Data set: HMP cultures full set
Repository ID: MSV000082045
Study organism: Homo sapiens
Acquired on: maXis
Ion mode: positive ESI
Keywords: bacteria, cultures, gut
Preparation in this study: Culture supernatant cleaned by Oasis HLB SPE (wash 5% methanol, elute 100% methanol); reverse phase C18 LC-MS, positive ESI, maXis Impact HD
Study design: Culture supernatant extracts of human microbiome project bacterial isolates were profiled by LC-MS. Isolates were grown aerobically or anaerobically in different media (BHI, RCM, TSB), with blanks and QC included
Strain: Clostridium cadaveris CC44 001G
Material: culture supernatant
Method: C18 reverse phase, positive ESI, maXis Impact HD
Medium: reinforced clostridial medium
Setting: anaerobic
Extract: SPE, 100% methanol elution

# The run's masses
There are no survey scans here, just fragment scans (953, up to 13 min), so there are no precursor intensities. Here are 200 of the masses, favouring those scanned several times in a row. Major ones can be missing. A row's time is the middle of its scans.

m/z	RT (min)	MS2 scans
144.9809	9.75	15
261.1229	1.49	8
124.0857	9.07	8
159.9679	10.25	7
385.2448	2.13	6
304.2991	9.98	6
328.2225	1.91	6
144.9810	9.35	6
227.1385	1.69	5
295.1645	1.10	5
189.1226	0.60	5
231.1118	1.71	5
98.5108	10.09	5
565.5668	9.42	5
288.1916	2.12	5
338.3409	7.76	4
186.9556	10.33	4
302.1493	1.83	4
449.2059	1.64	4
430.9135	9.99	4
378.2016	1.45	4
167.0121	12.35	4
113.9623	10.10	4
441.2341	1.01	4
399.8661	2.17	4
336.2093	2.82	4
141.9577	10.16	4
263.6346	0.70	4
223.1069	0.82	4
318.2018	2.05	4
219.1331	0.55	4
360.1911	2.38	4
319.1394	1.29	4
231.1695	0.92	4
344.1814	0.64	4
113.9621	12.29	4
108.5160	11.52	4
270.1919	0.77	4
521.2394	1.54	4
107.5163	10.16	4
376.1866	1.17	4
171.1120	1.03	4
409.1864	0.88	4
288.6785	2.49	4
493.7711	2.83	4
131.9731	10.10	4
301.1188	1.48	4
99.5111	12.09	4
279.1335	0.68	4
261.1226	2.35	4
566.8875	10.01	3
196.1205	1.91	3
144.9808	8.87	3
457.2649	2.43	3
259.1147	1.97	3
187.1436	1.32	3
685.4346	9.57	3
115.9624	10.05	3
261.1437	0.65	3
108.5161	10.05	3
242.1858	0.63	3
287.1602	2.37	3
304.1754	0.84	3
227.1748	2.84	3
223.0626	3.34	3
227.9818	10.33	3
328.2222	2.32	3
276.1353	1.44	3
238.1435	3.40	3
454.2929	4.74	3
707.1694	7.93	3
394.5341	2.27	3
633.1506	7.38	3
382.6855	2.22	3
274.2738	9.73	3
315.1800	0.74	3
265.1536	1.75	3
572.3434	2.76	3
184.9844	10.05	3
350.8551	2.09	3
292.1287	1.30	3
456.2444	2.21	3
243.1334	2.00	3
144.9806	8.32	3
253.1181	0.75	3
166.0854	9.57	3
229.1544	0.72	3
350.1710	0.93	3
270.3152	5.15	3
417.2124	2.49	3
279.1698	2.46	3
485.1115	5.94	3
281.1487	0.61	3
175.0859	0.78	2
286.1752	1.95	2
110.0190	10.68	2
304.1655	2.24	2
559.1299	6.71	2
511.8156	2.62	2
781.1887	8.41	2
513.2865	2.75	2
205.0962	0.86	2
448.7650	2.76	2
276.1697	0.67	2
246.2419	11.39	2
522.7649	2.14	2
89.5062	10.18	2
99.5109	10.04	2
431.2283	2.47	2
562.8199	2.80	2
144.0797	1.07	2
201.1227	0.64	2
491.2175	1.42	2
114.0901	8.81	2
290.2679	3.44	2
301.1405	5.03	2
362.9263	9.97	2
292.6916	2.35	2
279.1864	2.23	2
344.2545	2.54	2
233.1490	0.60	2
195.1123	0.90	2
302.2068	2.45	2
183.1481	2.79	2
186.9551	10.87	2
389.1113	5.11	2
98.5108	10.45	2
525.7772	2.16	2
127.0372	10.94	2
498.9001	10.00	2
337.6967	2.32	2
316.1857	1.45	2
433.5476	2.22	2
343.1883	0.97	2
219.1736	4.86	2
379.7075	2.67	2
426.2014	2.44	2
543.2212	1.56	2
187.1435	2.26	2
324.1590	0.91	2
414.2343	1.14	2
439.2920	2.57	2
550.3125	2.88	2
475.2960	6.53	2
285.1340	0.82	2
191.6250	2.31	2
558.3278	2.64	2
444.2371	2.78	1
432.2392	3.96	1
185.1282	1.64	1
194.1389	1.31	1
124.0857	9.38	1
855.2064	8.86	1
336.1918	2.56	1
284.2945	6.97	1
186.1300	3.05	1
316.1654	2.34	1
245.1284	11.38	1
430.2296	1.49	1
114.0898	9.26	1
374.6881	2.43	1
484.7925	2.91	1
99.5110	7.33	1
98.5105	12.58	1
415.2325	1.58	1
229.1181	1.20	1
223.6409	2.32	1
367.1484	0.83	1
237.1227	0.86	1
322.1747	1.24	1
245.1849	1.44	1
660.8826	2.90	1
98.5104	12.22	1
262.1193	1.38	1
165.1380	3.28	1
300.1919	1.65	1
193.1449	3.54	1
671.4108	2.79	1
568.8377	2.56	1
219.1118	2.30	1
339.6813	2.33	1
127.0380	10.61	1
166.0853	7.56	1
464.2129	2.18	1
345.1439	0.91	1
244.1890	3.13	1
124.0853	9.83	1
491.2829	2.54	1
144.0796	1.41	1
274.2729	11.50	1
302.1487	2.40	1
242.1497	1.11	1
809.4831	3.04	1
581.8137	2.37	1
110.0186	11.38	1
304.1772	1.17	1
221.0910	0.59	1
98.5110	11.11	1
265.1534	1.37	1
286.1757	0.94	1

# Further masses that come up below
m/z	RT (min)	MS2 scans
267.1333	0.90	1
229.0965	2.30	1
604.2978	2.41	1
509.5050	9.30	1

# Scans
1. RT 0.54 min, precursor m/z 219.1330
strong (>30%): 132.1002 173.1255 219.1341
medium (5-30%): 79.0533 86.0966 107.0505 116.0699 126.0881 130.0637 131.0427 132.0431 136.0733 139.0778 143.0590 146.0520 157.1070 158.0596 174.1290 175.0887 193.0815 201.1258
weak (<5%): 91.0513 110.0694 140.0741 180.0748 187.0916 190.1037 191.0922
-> [M+H]+ of C9H18N2O4; a weak lead is Serylleucine, CC(C)CC(NC(=O)C(N)CO)C(=O)O or something close to it. Confidence 0.65. Class: Carboxylic acids and derivatives. This scan alone may not settle the call.
Fragment ions:
79.0533: C6H7+
86.0966: C5H12N+ (C4H7NO4 lost)
116.0699: C5H10NO2+ (C4H9NO2 lost)
130.0637: C9H8N+
132.1002: C6H14NO2+ (C3H5NO2 lost)
219.1341: C9H19N2O4+ (precursor)
Ranked candidates for C9H18N2O4 [M+H]+:
Serylleucine, CC(C)CC(NC(=O)C(N)CO)C(=O)O 0.21
Ser-Ile, CCC(C)C(NC(=O)C(N)CO)C(=O)O 0.03
other 0.76

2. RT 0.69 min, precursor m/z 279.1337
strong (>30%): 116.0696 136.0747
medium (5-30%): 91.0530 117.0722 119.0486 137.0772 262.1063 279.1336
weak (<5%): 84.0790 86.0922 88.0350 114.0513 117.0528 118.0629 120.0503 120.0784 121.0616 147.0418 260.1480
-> C14H18N2O4, seen as [M+H]+. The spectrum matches tyrosyl-proline, NC(Cc1ccc(O)cc1)C(=O)N1CCCC1C(=O)O (MSI level 2). Isomers are not excluded.
Fragment ions:
84.0790: C5H10N+ (C9H9NO4 lost)
91.0530: C7H7+ benzyl/tropylium
116.0696: C5H10NO2+ from *N1CCCC1C(=O)O
119.0486: C8H7O+ (C6H12N2O3 lost)
136.0747: C8H10NO+ tyrosine immonium
147.0418: C9H7O2+ (C5H12N2O2 lost)
262.1063: C14H16NO4+ (NH3 lost)
279.1336: C14H19N2O4+ (precursor)

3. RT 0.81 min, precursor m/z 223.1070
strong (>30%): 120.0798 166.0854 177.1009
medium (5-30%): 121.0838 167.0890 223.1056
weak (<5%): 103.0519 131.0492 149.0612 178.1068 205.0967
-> [M+H]+ of Glycyl-L-phenylalanine (C11H14N2O3); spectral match. c1cccc(CC(NC(=O)CN)C(=O)O)c1.
Fragment ions:
120.0798: C8H10N+ phenylalanine immonium
131.0492: C9H7O+ (C2H8N2O2 lost)
166.0854: C9H12NO2+ from *NC(Cc1ccccc1)C(=O)O
177.1009: C10H13N2O+ (CH2O2 lost)
205.0967: C11H13N2O2+ (H2O lost)
223.1056: C11H15N2O3+ (precursor)

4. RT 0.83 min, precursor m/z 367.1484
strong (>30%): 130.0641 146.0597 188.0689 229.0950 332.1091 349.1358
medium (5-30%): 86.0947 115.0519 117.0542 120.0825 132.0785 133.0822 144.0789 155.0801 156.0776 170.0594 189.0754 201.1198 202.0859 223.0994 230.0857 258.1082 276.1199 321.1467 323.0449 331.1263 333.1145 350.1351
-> [M+H]+ of C17H22N2O7; a weak lead is 1-beta-D-Glucopyranosyl-L-tryptophan, NC(Cc1cn(C2OC(CO)C(O)C(O)C2O)c2ccccc12)C(=O)O or something close to it. Confidence 0.58.
Fragment ions:
86.0947: C5H12N+
117.0542: C5H9O3+
130.0641: C9H8N+
144.0789: C10H10N+
146.0597: C9H8NO+
155.0801: C7H11N2O2+
170.0594: C11H8NO+ (C6H15NO6 lost)
188.0689: C11H10NO2+ (C6H13NO5 lost)
189.0754: C8H13O5+ (C9H10N2O2 lost)
202.0859: C12H12NO2+ (C5H11NO5 lost)
229.0950: C13H13N2O2+ (C4H10O5 lost)
258.1082: C12H18O6+•
276.1199: C15H18NO4+ (C2H5NO3 lost)
331.1263: C17H19N2O5+ (2 H2O lost)
332.1091: C17H18NO6+ (H2O + NH3 lost)
349.1358: C17H21N2O6+ (H2O lost)
Ranked candidates for C17H22N2O7 [M+H]+:
1-beta-D-Glucopyranosyl-L-tryptophan, NC(Cc1cn(C2OC(CO)C(O)C(O)C2O)c2ccccc12)C(=O)O 0.43
O=C(O)C(Cc1c[nH]c2ccccc12)NCC(=O)C(O)C(O)C(O)CO 0.03
other 0.54

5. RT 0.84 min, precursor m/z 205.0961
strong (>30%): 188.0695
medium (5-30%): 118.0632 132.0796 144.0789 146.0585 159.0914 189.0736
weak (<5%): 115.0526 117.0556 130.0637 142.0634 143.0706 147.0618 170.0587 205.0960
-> Neutral formula C11H12N2O2 ([M+H]+); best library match Tryptophan, SMILES NC(Cc1c[nH]c2ccccc12)C(=O)O. Could also be O=C(O)CNCc1c[nH]c2ccccc12.
Fragment ions:
115.0526: C9H7+ (C2H6N2O2 lost)
118.0632: C8H8N+ (C3H5NO2 lost)
130.0637: C9H8N+ (C2H5NO2 lost)
132.0796: C9H10N+ (C2H3NO2 lost)
142.0634: C10H8N+ (CH5NO2 lost)
144.0789: C10H10N+ (CH3NO2 lost)
146.0585: C9H8NO+ (C2H5NO lost)
159.0914: C10H11N2+ (CH2O2 lost)
170.0587: C11H8NO+ (H2O + NH3 lost)
188.0695: C11H10NO2+ (NH3 lost)
205.0960: C11H13N2O2+ (precursor)

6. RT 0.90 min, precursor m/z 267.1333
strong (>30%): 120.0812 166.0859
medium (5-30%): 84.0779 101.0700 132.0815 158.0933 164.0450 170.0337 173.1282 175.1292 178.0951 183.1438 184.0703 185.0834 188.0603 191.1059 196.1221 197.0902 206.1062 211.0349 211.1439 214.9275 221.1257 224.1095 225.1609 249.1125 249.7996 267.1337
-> [M+H]+ of C13H18N2O4; a weak lead is H-Thr-Phe-OH, CC(O)C(N)C(=O)NC(Cc1ccccc1)C(=O)O or something close to it.

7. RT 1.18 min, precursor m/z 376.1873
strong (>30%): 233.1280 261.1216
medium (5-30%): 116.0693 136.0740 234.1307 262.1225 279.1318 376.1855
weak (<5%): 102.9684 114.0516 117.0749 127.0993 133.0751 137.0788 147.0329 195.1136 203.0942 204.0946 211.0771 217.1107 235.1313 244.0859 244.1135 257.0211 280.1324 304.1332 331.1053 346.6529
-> [M+H]+ of C19H25N3O5; probably Pro-Tyr-Pro, O=C(NC(Cc1ccc(O)cc1)C(=O)N1CCCC1C(=O)O)C1CCCN1 or a near isomer. Confidence 0.73.
Fragment ions:
116.0693: C5H10NO2+
136.0740: C8H10NO+
233.1280: C13H17N2O2+ (C6H9NO3 lost)
261.1216: C14H17N2O3+ (C5H9NO2 lost)
279.1318: C14H19N2O4+ (C5H7NO lost)
376.1855: C19H26N3O5+ (precursor)

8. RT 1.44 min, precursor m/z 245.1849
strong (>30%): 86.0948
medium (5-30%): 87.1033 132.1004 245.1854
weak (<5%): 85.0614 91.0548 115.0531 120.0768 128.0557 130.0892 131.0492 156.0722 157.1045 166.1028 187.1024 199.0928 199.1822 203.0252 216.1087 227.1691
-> [M+H]+ of C12H24N2O3; probably H-Ile-Leu-OH, CCC(C)C(N)C(=O)NC(CC(C)C)C(=O)O or a near isomer. Confidence 0.77.
Fragment ions:
86.0948: C5H12N+ (C7H13NO3 lost)
91.0548: C7H7+
132.1004: C6H14NO2+ (C6H11NO lost)
245.1854: C12H25N2O3+ (precursor)

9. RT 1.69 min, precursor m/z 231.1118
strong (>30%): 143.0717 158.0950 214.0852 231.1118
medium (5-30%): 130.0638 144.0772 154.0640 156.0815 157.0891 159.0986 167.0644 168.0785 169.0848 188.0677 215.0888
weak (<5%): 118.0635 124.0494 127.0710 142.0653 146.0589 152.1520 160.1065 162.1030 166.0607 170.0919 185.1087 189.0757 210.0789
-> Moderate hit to Tetrahydroharman-3-carboxylic acid, c1cccc2c3c([nH]c12)C(C)NC(C(=O)O)C3; C13H14N2O2 as [M+H]+. The formula is firmer than the structure.
Fragment ions:
118.0635: C8H8N+ (C5H7NO2 lost)
130.0638: C9H8N+ (C4H7NO2 lost)
142.0653: C10H8N+ (C3H7NO2 lost)
143.0717: C10H9N+•
146.0589: C9H8NO+ (C4H7NO lost)
154.0640: C11H8N+ (C2H7NO2 lost)
158.0950: C11H12N+ (C2H3NO2 lost)
168.0785: C12H10N+ (CH5NO2 lost)
188.0677: C11H10NO2+ (C2H5N lost)
214.0852: C13H12NO2+ (NH3 lost)
231.1118: C13H15N2O2+ (precursor)

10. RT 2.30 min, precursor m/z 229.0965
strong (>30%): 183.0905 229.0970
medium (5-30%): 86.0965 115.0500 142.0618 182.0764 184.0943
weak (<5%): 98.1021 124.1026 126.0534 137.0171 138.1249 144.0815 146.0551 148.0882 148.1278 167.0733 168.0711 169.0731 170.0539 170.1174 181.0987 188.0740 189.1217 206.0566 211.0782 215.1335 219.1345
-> Tentatively CC1=NC(C(=O)O)Cc2c1[nH]c1ccccc21 (C13H12N2O2, [M+H]+). This scan alone may not settle the call. Confidence 0.56.
Fragment ions:
115.0500: C4H7N2O2+ (C9H6 lost)
183.0905: C12H11N2+ (CH2O2 lost)
229.0970: C13H13N2O2+ (precursor)
Ranked candidates for C13H12N2O2 [M+H]+:
CC1=NC(C(=O)O)Cc2c1[nH]c1ccccc21 0.56
other 0.44

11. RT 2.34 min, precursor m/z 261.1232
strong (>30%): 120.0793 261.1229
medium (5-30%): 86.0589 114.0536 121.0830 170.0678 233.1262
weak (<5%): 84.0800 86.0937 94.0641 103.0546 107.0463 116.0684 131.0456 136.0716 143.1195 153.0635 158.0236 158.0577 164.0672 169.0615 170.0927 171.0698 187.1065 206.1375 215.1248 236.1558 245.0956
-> Level 3: C14H16N2O3 | [M+H]+ | cyclo(Phe-4-Hyp) or isomer | O=C1NC(Cc2ccccc2)C(=O)N2CC(O)CC12.
Fragment ions:
103.0546: C8H7+ (C6H10N2O3 lost)
114.0536: C5H8NO2+ (C9H9NO lost)
120.0793: C8H10N+ (C6H7NO3 lost)
170.0678: C7H10N2O3+•
233.1262: C13H17N2O2+ (CO lost)
261.1229: C14H17N2O3+ (precursor)

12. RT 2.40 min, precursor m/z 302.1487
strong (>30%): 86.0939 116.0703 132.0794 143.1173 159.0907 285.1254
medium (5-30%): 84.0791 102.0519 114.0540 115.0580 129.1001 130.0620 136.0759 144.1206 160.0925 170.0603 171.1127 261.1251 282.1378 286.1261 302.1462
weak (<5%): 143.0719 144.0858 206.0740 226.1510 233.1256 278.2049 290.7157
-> [M+H]+ of C16H19N3O3; probably trp-pro, NC(Cc1c[nH]c2ccccc12)C(=O)N1CCCC1C(=O)O or a near isomer. Confidence 0.76.
Fragment ions:
84.0791: C5H10N+
114.0540: C5H8NO2+ (C11H12N2O lost)
116.0703: C5H10NO2+ (C11H10N2O lost)
129.1001: C6H13N2O+ (C10H7NO2 lost)
132.0794: C9H10N+ (C7H10N2O3 lost)
136.0759: C8H10NO+ (C8H10N2O2 lost)
143.1173: C7H15N2O+ (C9H5NO2 lost)
159.0907: C10H11N2+ (C6H9NO3 lost)
171.1127: C8H15N2O2+ (C8H5NO lost)
233.1256: C13H17N2O2+ (C3H3NO lost)
302.1462: C16H20N3O3+ (precursor)

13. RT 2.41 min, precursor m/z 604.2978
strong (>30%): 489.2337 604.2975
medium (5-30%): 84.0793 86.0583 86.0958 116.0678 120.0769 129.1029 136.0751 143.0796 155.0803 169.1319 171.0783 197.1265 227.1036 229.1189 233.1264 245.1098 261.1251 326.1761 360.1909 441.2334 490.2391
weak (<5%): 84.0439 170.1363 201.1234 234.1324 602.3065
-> [M+H]+ of C29H41N5O9; a weak lead is beta-casochemotide-1, CC(C)C(NC(=O)C1CCCN1C(=O)C(N)Cc1ccc(O)cc1)C(=O)NC(CCC(=O)O)C(=O)N1CCCC1C(=O)O or something close to it. Confidence 0.52. Class: Polypeptides.
Fragment ions:
84.0439: C4H6NO+
84.0793: C5H10N+
86.0958: C5H12N+
136.0751: C8H10NO+
143.0796: C6H11N2O2+
155.0803: C7H11N2O2+
169.1319: C9H17N2O+
171.0783: C12H11O+
197.1265: C10H17N2O2+
201.1234: C9H17N2O3+
233.1264: C13H17N2O2+
261.1251: C19H17O+
604.2975: C29H42N5O9+ (precursor)

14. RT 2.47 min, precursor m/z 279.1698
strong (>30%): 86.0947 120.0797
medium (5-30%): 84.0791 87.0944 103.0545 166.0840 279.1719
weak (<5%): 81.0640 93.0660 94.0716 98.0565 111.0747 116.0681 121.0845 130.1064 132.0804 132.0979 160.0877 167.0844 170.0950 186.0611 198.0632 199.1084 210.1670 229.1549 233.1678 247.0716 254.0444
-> C15H22N2O3, [M+H]+: H-Leu-Phe-OH or an isomer (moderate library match). CC(C)CC(N)C(=O)NC(Cc1ccccc1)C(=O)O.
Fragment ions:
84.0791: C5H10N+ (C10H13NO3 lost)
86.0947: C5H12N+ (C10H11NO3 lost)
103.0545: C8H7+ (C7H16N2O3 lost)
120.0797: C8H10N+ (C7H13NO3 lost)
166.0840: C9H12NO2+ (C6H11NO lost)

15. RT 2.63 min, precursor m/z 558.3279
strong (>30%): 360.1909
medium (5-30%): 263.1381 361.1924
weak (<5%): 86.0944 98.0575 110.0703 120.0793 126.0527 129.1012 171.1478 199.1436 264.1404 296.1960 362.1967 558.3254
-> [M+H]+ of C29H43N5O6; probably CC(C)C(N)C(=O)NC(C(=O)N1CCCC1C(=O)N1CCCC1C(=O)NC(Cc1ccccc1)C(=O)O)C(C)C or a near isomer. Confidence 0.78.
Fragment ions:
263.1381: C14H19N2O3+
360.1909: C19H26N3O4+ (C10H18N2O2 lost)
558.3254: C29H44N5O6+ (precursor)

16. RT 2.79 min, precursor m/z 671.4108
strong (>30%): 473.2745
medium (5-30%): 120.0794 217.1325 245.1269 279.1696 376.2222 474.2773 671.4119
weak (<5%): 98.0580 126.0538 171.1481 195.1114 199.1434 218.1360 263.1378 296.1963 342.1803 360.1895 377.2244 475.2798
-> [M+H]+ of C35H54N6O7; a weak lead is CC(C)CC(NC(=O)C(Cc1ccccc1)NC(=O)C1CCCN1C(=O)C1CCCN1C(=O)C(NC(=O)C(N)C(C)C)C(C)C)C(=O)O or something close to it. Confidence 0.58. Class: Polypeptides.
Fragment ions:
120.0794: C8H10N+
217.1325: C13H17N2O+
245.1269: C14H17N2O2+
279.1696: C15H23N2O3+
473.2745: C25H37N4O5+ (C10H18N2O2 lost)
671.4119: C35H55N6O7+ (precursor)

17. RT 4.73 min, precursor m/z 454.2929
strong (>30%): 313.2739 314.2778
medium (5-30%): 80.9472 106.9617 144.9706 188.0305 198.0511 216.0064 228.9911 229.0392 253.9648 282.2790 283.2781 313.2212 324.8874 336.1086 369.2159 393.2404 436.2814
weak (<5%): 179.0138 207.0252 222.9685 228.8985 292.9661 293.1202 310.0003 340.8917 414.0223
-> LPE 16:0, C21H44NO7P, [M+H]+; lysophosphatidylethanolamine by its class-specific fragments.
Fragment ions:
188.0305: C3H11NO6P+
198.0511: C5H13NO5P+
282.2790: C18H36NO+ (C3H9O6P lost)
369.2159: C20H34O4P+
436.2814: C21H43NO6P+ (H2O lost)

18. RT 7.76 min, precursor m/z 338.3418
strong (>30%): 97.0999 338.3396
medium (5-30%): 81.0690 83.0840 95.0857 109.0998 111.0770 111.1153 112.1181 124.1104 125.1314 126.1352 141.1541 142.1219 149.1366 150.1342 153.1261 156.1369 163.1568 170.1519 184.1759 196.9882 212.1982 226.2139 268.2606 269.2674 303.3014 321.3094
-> A weak lead: FA 22:1 amide, C22H43NO, [M+H]+. Confidence 0.61.
Fragment ions:
81.0690: C6H9+
83.0840: C6H11+
95.0857: C7H11+
97.0999: C7H13+
109.0998: C8H13+
111.1153: C8H15+
124.1104: C8H14N+
125.1314: C9H17+
142.1219: C8H16NO+ (C14H28 lost)
153.1261: C10H17O+ (C12H27N lost)
156.1369: C9H18NO+ (C13H26 lost)
170.1519: C10H20NO+ (C12H24 lost)
212.1982: C13H26NO+ (C9H18 lost)
226.2139: C14H28NO+ (C8H16 lost)
268.2606: C17H34NO+ (C5H10 lost)
303.3014: C22H39+ (H2O + NH3 lost)
338.3396: C22H44NO+ (precursor)

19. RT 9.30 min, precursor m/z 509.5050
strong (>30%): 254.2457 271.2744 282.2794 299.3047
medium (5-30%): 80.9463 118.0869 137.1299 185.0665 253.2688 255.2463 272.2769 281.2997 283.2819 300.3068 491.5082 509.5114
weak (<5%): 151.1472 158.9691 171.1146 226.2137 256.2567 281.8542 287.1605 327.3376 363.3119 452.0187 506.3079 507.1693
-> [M+H]+ of C32H64N2O2; a weak lead is N-[2-(tetradecanoylamino)ethyl]hexadecanamide, CCCCCCCCCCCCCCCC(=O)NCCNC(=O)CCCCCCCCCCCCC or something close to it. This scan alone may not settle the call. Confidence 0.59.
Fragment ions:
151.1472: C11H19+
254.2457: C16H32NO+
271.2744: C16H35N2O+
299.3047: C18H39N2O+

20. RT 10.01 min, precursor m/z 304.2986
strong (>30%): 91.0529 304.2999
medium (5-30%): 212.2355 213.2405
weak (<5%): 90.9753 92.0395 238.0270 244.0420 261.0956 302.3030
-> Benzododecinium, CCCCCCCCCCCC[N+](C)(C)Cc1ccccc1 or a close isomer (C21H38N, [M]+). Confidence 0.92.
Fragment ions:
91.0529: C7H7+
212.2355: C14H30N+ (C7H8 lost)
304.2999: C21H38N+ (precursor)

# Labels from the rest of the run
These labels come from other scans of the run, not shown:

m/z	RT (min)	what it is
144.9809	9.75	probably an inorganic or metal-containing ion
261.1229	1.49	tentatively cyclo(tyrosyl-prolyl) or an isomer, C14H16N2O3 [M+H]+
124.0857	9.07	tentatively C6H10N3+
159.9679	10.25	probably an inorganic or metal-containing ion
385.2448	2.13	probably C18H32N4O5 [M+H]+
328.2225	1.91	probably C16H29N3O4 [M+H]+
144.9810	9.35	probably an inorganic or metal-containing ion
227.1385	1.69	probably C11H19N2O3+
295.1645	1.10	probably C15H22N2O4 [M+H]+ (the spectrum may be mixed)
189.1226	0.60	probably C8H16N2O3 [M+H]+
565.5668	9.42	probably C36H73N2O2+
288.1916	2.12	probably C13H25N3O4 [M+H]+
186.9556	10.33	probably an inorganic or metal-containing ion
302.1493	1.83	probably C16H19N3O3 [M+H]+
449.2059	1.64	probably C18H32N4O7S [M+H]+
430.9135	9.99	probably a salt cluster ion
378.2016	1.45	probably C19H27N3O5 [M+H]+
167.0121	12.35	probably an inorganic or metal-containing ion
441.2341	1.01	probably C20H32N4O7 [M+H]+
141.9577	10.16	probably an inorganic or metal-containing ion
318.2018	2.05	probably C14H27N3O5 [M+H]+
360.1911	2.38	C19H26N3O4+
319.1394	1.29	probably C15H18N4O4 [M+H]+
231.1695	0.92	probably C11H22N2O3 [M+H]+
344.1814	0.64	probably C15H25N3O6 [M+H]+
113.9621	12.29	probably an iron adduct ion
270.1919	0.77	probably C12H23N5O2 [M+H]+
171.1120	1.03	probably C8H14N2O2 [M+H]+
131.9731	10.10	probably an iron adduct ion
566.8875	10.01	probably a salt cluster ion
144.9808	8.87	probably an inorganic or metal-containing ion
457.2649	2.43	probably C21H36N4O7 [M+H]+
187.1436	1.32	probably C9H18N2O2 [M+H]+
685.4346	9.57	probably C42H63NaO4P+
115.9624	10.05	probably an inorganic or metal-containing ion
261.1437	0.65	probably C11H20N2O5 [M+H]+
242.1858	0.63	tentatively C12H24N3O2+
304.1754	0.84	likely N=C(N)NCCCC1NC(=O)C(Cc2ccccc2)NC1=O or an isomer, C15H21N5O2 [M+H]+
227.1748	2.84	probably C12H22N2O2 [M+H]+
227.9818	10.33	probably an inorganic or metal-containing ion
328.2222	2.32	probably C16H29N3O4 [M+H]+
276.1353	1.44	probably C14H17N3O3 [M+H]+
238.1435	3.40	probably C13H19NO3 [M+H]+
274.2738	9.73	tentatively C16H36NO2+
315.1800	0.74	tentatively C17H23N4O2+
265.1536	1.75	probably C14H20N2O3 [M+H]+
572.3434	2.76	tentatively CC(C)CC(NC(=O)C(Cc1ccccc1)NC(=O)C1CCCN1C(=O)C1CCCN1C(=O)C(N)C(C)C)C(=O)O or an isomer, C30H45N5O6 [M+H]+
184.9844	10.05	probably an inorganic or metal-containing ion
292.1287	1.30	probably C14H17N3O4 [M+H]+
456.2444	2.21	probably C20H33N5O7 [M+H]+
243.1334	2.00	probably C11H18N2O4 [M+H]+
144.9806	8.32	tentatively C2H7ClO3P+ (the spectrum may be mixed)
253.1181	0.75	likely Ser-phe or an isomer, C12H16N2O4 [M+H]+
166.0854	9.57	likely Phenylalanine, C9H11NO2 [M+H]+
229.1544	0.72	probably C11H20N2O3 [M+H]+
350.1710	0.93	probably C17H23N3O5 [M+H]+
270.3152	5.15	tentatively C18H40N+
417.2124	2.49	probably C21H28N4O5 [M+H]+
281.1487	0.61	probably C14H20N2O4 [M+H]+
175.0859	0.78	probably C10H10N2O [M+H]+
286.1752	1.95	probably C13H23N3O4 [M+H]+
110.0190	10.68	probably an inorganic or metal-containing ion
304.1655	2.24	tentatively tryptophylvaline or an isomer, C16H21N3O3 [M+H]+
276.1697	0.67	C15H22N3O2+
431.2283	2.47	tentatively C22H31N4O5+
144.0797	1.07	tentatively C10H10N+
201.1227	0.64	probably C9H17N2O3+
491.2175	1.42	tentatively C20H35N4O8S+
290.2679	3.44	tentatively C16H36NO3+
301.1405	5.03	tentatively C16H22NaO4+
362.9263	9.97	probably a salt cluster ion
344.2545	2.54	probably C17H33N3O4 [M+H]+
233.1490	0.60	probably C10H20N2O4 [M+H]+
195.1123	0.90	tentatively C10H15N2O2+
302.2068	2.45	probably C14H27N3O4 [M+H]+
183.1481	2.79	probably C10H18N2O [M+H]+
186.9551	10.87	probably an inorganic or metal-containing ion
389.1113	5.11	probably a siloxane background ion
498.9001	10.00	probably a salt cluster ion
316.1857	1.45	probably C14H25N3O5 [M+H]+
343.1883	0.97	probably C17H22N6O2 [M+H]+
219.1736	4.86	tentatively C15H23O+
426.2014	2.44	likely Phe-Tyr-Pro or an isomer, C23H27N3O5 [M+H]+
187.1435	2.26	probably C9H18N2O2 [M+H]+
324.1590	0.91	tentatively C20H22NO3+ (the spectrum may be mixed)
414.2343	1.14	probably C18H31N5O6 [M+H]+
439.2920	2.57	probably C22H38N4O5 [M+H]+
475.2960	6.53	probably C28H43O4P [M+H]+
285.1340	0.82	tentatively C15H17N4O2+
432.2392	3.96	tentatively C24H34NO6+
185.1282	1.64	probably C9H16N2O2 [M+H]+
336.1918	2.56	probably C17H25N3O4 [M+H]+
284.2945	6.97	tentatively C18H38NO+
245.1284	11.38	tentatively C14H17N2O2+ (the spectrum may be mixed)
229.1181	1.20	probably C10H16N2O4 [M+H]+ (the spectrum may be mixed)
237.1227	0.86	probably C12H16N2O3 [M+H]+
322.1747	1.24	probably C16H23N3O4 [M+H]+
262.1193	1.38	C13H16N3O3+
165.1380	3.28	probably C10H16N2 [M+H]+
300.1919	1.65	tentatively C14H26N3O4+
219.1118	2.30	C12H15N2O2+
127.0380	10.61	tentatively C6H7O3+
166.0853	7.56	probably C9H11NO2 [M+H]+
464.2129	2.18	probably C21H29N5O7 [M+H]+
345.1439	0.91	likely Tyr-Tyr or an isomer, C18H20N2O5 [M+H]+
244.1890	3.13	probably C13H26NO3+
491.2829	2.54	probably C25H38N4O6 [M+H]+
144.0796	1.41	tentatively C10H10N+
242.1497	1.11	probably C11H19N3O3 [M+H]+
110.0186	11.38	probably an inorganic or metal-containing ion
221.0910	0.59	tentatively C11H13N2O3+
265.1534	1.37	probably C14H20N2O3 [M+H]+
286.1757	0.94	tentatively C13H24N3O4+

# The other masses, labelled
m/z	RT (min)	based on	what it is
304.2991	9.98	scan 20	Benzododecinium or an isomer, C21H38N [M]+, usually a lab contaminant
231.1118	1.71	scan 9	tentatively Tetrahydroharman-3-carboxylic acid or an isomer, C13H14N2O2 [M+H]+
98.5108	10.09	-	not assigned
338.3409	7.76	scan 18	tentatively FA 22:1 amide, C22H43NO [M+H]+, usually a lab contaminant
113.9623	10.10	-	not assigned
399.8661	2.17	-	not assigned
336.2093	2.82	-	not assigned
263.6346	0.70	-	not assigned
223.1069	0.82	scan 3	putatively Glycyl-L-phenylalanine, C11H14N2O3 [M+H]+
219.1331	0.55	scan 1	tentatively Serylleucine or an isomer, C9H18N2O4 [M+H]+
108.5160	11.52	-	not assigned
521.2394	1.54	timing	probably [2M+H]+ of the molecule that gives 261.1229 (tentatively cyclo(tyrosyl-prolyl) or an isomer)
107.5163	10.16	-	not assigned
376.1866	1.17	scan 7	likely Pro-Tyr-Pro or an isomer, C19H25N3O5 [M+H]+
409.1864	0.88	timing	probably [2M+H]+ of the molecule that gives 205.0962 (putatively Tryptophan or an isomer)
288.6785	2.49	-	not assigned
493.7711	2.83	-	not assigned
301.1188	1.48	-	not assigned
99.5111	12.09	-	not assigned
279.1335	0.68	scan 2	putatively tyrosyl-proline, C14H18N2O4 [M+H]+
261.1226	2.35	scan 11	tentatively cyclo(Phe-4-Hyp) or an isomer, C14H16N2O3 [M+H]+
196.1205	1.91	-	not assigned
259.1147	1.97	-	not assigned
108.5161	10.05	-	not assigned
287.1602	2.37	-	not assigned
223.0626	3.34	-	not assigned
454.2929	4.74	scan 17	LPE 16:0, C21H44NO7P [M+H]+
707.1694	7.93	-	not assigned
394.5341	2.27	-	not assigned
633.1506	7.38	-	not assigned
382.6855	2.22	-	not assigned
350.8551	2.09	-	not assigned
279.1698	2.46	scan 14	tentatively H-Leu-Phe-OH or an isomer, C15H22N2O3 [M+H]+
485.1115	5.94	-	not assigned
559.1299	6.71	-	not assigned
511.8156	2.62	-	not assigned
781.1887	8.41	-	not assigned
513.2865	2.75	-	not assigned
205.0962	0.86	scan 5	putatively Tryptophan or an isomer, C11H12N2O2 [M+H]+
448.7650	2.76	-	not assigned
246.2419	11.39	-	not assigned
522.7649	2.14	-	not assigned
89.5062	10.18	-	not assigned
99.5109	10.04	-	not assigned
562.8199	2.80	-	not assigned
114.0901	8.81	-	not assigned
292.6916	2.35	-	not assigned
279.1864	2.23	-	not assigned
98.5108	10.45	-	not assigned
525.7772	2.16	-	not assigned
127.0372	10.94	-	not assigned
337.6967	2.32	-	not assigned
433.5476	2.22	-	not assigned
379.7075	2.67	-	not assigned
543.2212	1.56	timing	probably [2M+Na]+ of the molecule that gives 261.1229 (tentatively cyclo(tyrosyl-prolyl) or an isomer)
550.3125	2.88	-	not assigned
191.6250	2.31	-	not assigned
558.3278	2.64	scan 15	likely CC(C)C(N)C(=O)NC(C(=O)N1CCCC1C(=O)N1CCCC1C(=O)NC(Cc1ccccc1)C(=O)O)C(C)C or an isomer, C29H43N5O6 [M+H]+
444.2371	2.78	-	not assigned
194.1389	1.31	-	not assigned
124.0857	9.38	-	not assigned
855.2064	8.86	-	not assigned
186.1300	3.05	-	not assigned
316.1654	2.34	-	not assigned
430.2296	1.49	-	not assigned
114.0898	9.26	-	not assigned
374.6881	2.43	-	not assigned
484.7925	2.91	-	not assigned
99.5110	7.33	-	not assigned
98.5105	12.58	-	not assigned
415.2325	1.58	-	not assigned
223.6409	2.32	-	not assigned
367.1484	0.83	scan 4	tentatively 1-beta-D-Glucopyranosyl-L-tryptophan or an isomer, C17H22N2O7 [M+H]+
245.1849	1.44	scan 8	likely H-Ile-Leu-OH or an isomer, C12H24N2O3 [M+H]+
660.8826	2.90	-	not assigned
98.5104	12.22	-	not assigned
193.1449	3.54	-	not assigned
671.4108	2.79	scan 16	tentatively CC(C)CC(NC(=O)C(Cc1ccccc1)NC(=O)C1CCCN1C(=O)C1CCCN1C(=O)C(NC(=O)C(N)C(C)C)C(C)C)C(=O)O or an isomer, C35H54N6O7 [M+H]+
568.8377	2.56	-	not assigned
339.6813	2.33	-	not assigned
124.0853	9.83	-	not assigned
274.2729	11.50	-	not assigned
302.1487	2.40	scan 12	likely trp-pro or an isomer, C16H19N3O3 [M+H]+
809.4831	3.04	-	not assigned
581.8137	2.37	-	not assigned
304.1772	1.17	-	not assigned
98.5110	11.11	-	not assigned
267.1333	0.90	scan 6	tentatively H-Thr-Phe-OH or an isomer, C13H18N2O4 [M+H]+
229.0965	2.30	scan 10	tentatively CC1=NC(C(=O)O)Cc2c1[nH]c1ccccc21, C13H12N2O2 [M+H]+
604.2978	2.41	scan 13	tentatively beta-casochemotide-1 or an isomer, C29H41N5O9 [M+H]+
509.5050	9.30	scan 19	tentatively N-[2-(tetradecanoylamino)ethyl]hexadecanamide or an isomer, C32H64N2O2 [M+H]+, usually a lab contaminant

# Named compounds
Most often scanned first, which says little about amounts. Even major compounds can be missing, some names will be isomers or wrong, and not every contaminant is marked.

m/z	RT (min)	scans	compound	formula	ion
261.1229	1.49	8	tentatively cyclo(tyrosyl-prolyl) or an isomer	C14H16N2O3	[M+H]+
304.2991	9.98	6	Benzododecinium or an isomer, usually a lab contaminant	C21H38N	[M]+
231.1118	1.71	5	tentatively Tetrahydroharman-3-carboxylic acid or an isomer	C13H14N2O2	[M+H]+
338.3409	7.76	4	tentatively FA 22:1 amide, usually a lab contaminant	C22H43NO	[M+H]+
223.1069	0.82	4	putatively Glycyl-L-phenylalanine	C11H14N2O3	[M+H]+
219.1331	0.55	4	tentatively Serylleucine or an isomer	C9H18N2O4	[M+H]+
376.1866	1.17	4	likely Pro-Tyr-Pro or an isomer	C19H25N3O5	[M+H]+
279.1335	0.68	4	putatively tyrosyl-proline	C14H18N2O4	[M+H]+
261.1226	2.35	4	tentatively cyclo(Phe-4-Hyp) or an isomer	C14H16N2O3	[M+H]+
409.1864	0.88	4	putatively Tryptophan or an isomer	C11H12N2O2	probably [2M+H]+
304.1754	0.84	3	likely N=C(N)NCCCC1NC(=O)C(Cc2ccccc2)NC1=O or an isomer	C15H21N5O2	[M+H]+
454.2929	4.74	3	LPE 16:0	C21H44NO7P	[M+H]+
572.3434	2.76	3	tentatively CC(C)CC(NC(=O)C(Cc1ccccc1)NC(=O)C1CCCN1C(=O)C1CCCN1C(=O)C(N)C(C)C)C(=O)O or an isomer	C30H45N5O6	[M+H]+
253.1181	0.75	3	likely Ser-phe or an isomer	C12H16N2O4	[M+H]+
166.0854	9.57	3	likely Phenylalanine	C9H11NO2	[M+H]+
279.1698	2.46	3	tentatively H-Leu-Phe-OH or an isomer	C15H22N2O3	[M+H]+
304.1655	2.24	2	tentatively tryptophylvaline or an isomer	C16H21N3O3	[M+H]+
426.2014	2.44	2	likely Phe-Tyr-Pro or an isomer	C23H27N3O5	[M+H]+
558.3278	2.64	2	likely CC(C)C(N)C(=O)NC(C(=O)N1CCCC1C(=O)N1CCCC1C(=O)NC(Cc1ccccc1)C(=O)O)C(C)C or an isomer	C29H43N5O6	[M+H]+
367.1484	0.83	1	tentatively 1-beta-D-Glucopyranosyl-L-tryptophan or an isomer	C17H22N2O7	[M+H]+
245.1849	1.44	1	likely H-Ile-Leu-OH or an isomer	C12H24N2O3	[M+H]+
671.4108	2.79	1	tentatively CC(C)CC(NC(=O)C(Cc1ccccc1)NC(=O)C1CCCN1C(=O)C1CCCN1C(=O)C(NC(=O)C(N)C(C)C)C(C)C)C(=O)O or an isomer	C35H54N6O7	[M+H]+
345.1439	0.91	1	likely Tyr-Tyr or an isomer	C18H20N2O5	[M+H]+
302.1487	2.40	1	likely trp-pro or an isomer	C16H19N3O3	[M+H]+
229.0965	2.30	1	tentatively CC1=NC(C(=O)O)Cc2c1[nH]c1ccccc21	C13H12N2O2	[M+H]+
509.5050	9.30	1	tentatively N-[2-(tetradecanoylamino)ethyl]hexadecanamide or an isomer, usually a lab contaminant	C32H64N2O2	[M+H]+
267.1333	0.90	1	tentatively H-Thr-Phe-OH or an isomer	C13H18N2O4	[M+H]+
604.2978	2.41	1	tentatively beta-casochemotide-1 or an isomer	C29H41N5O9	[M+H]+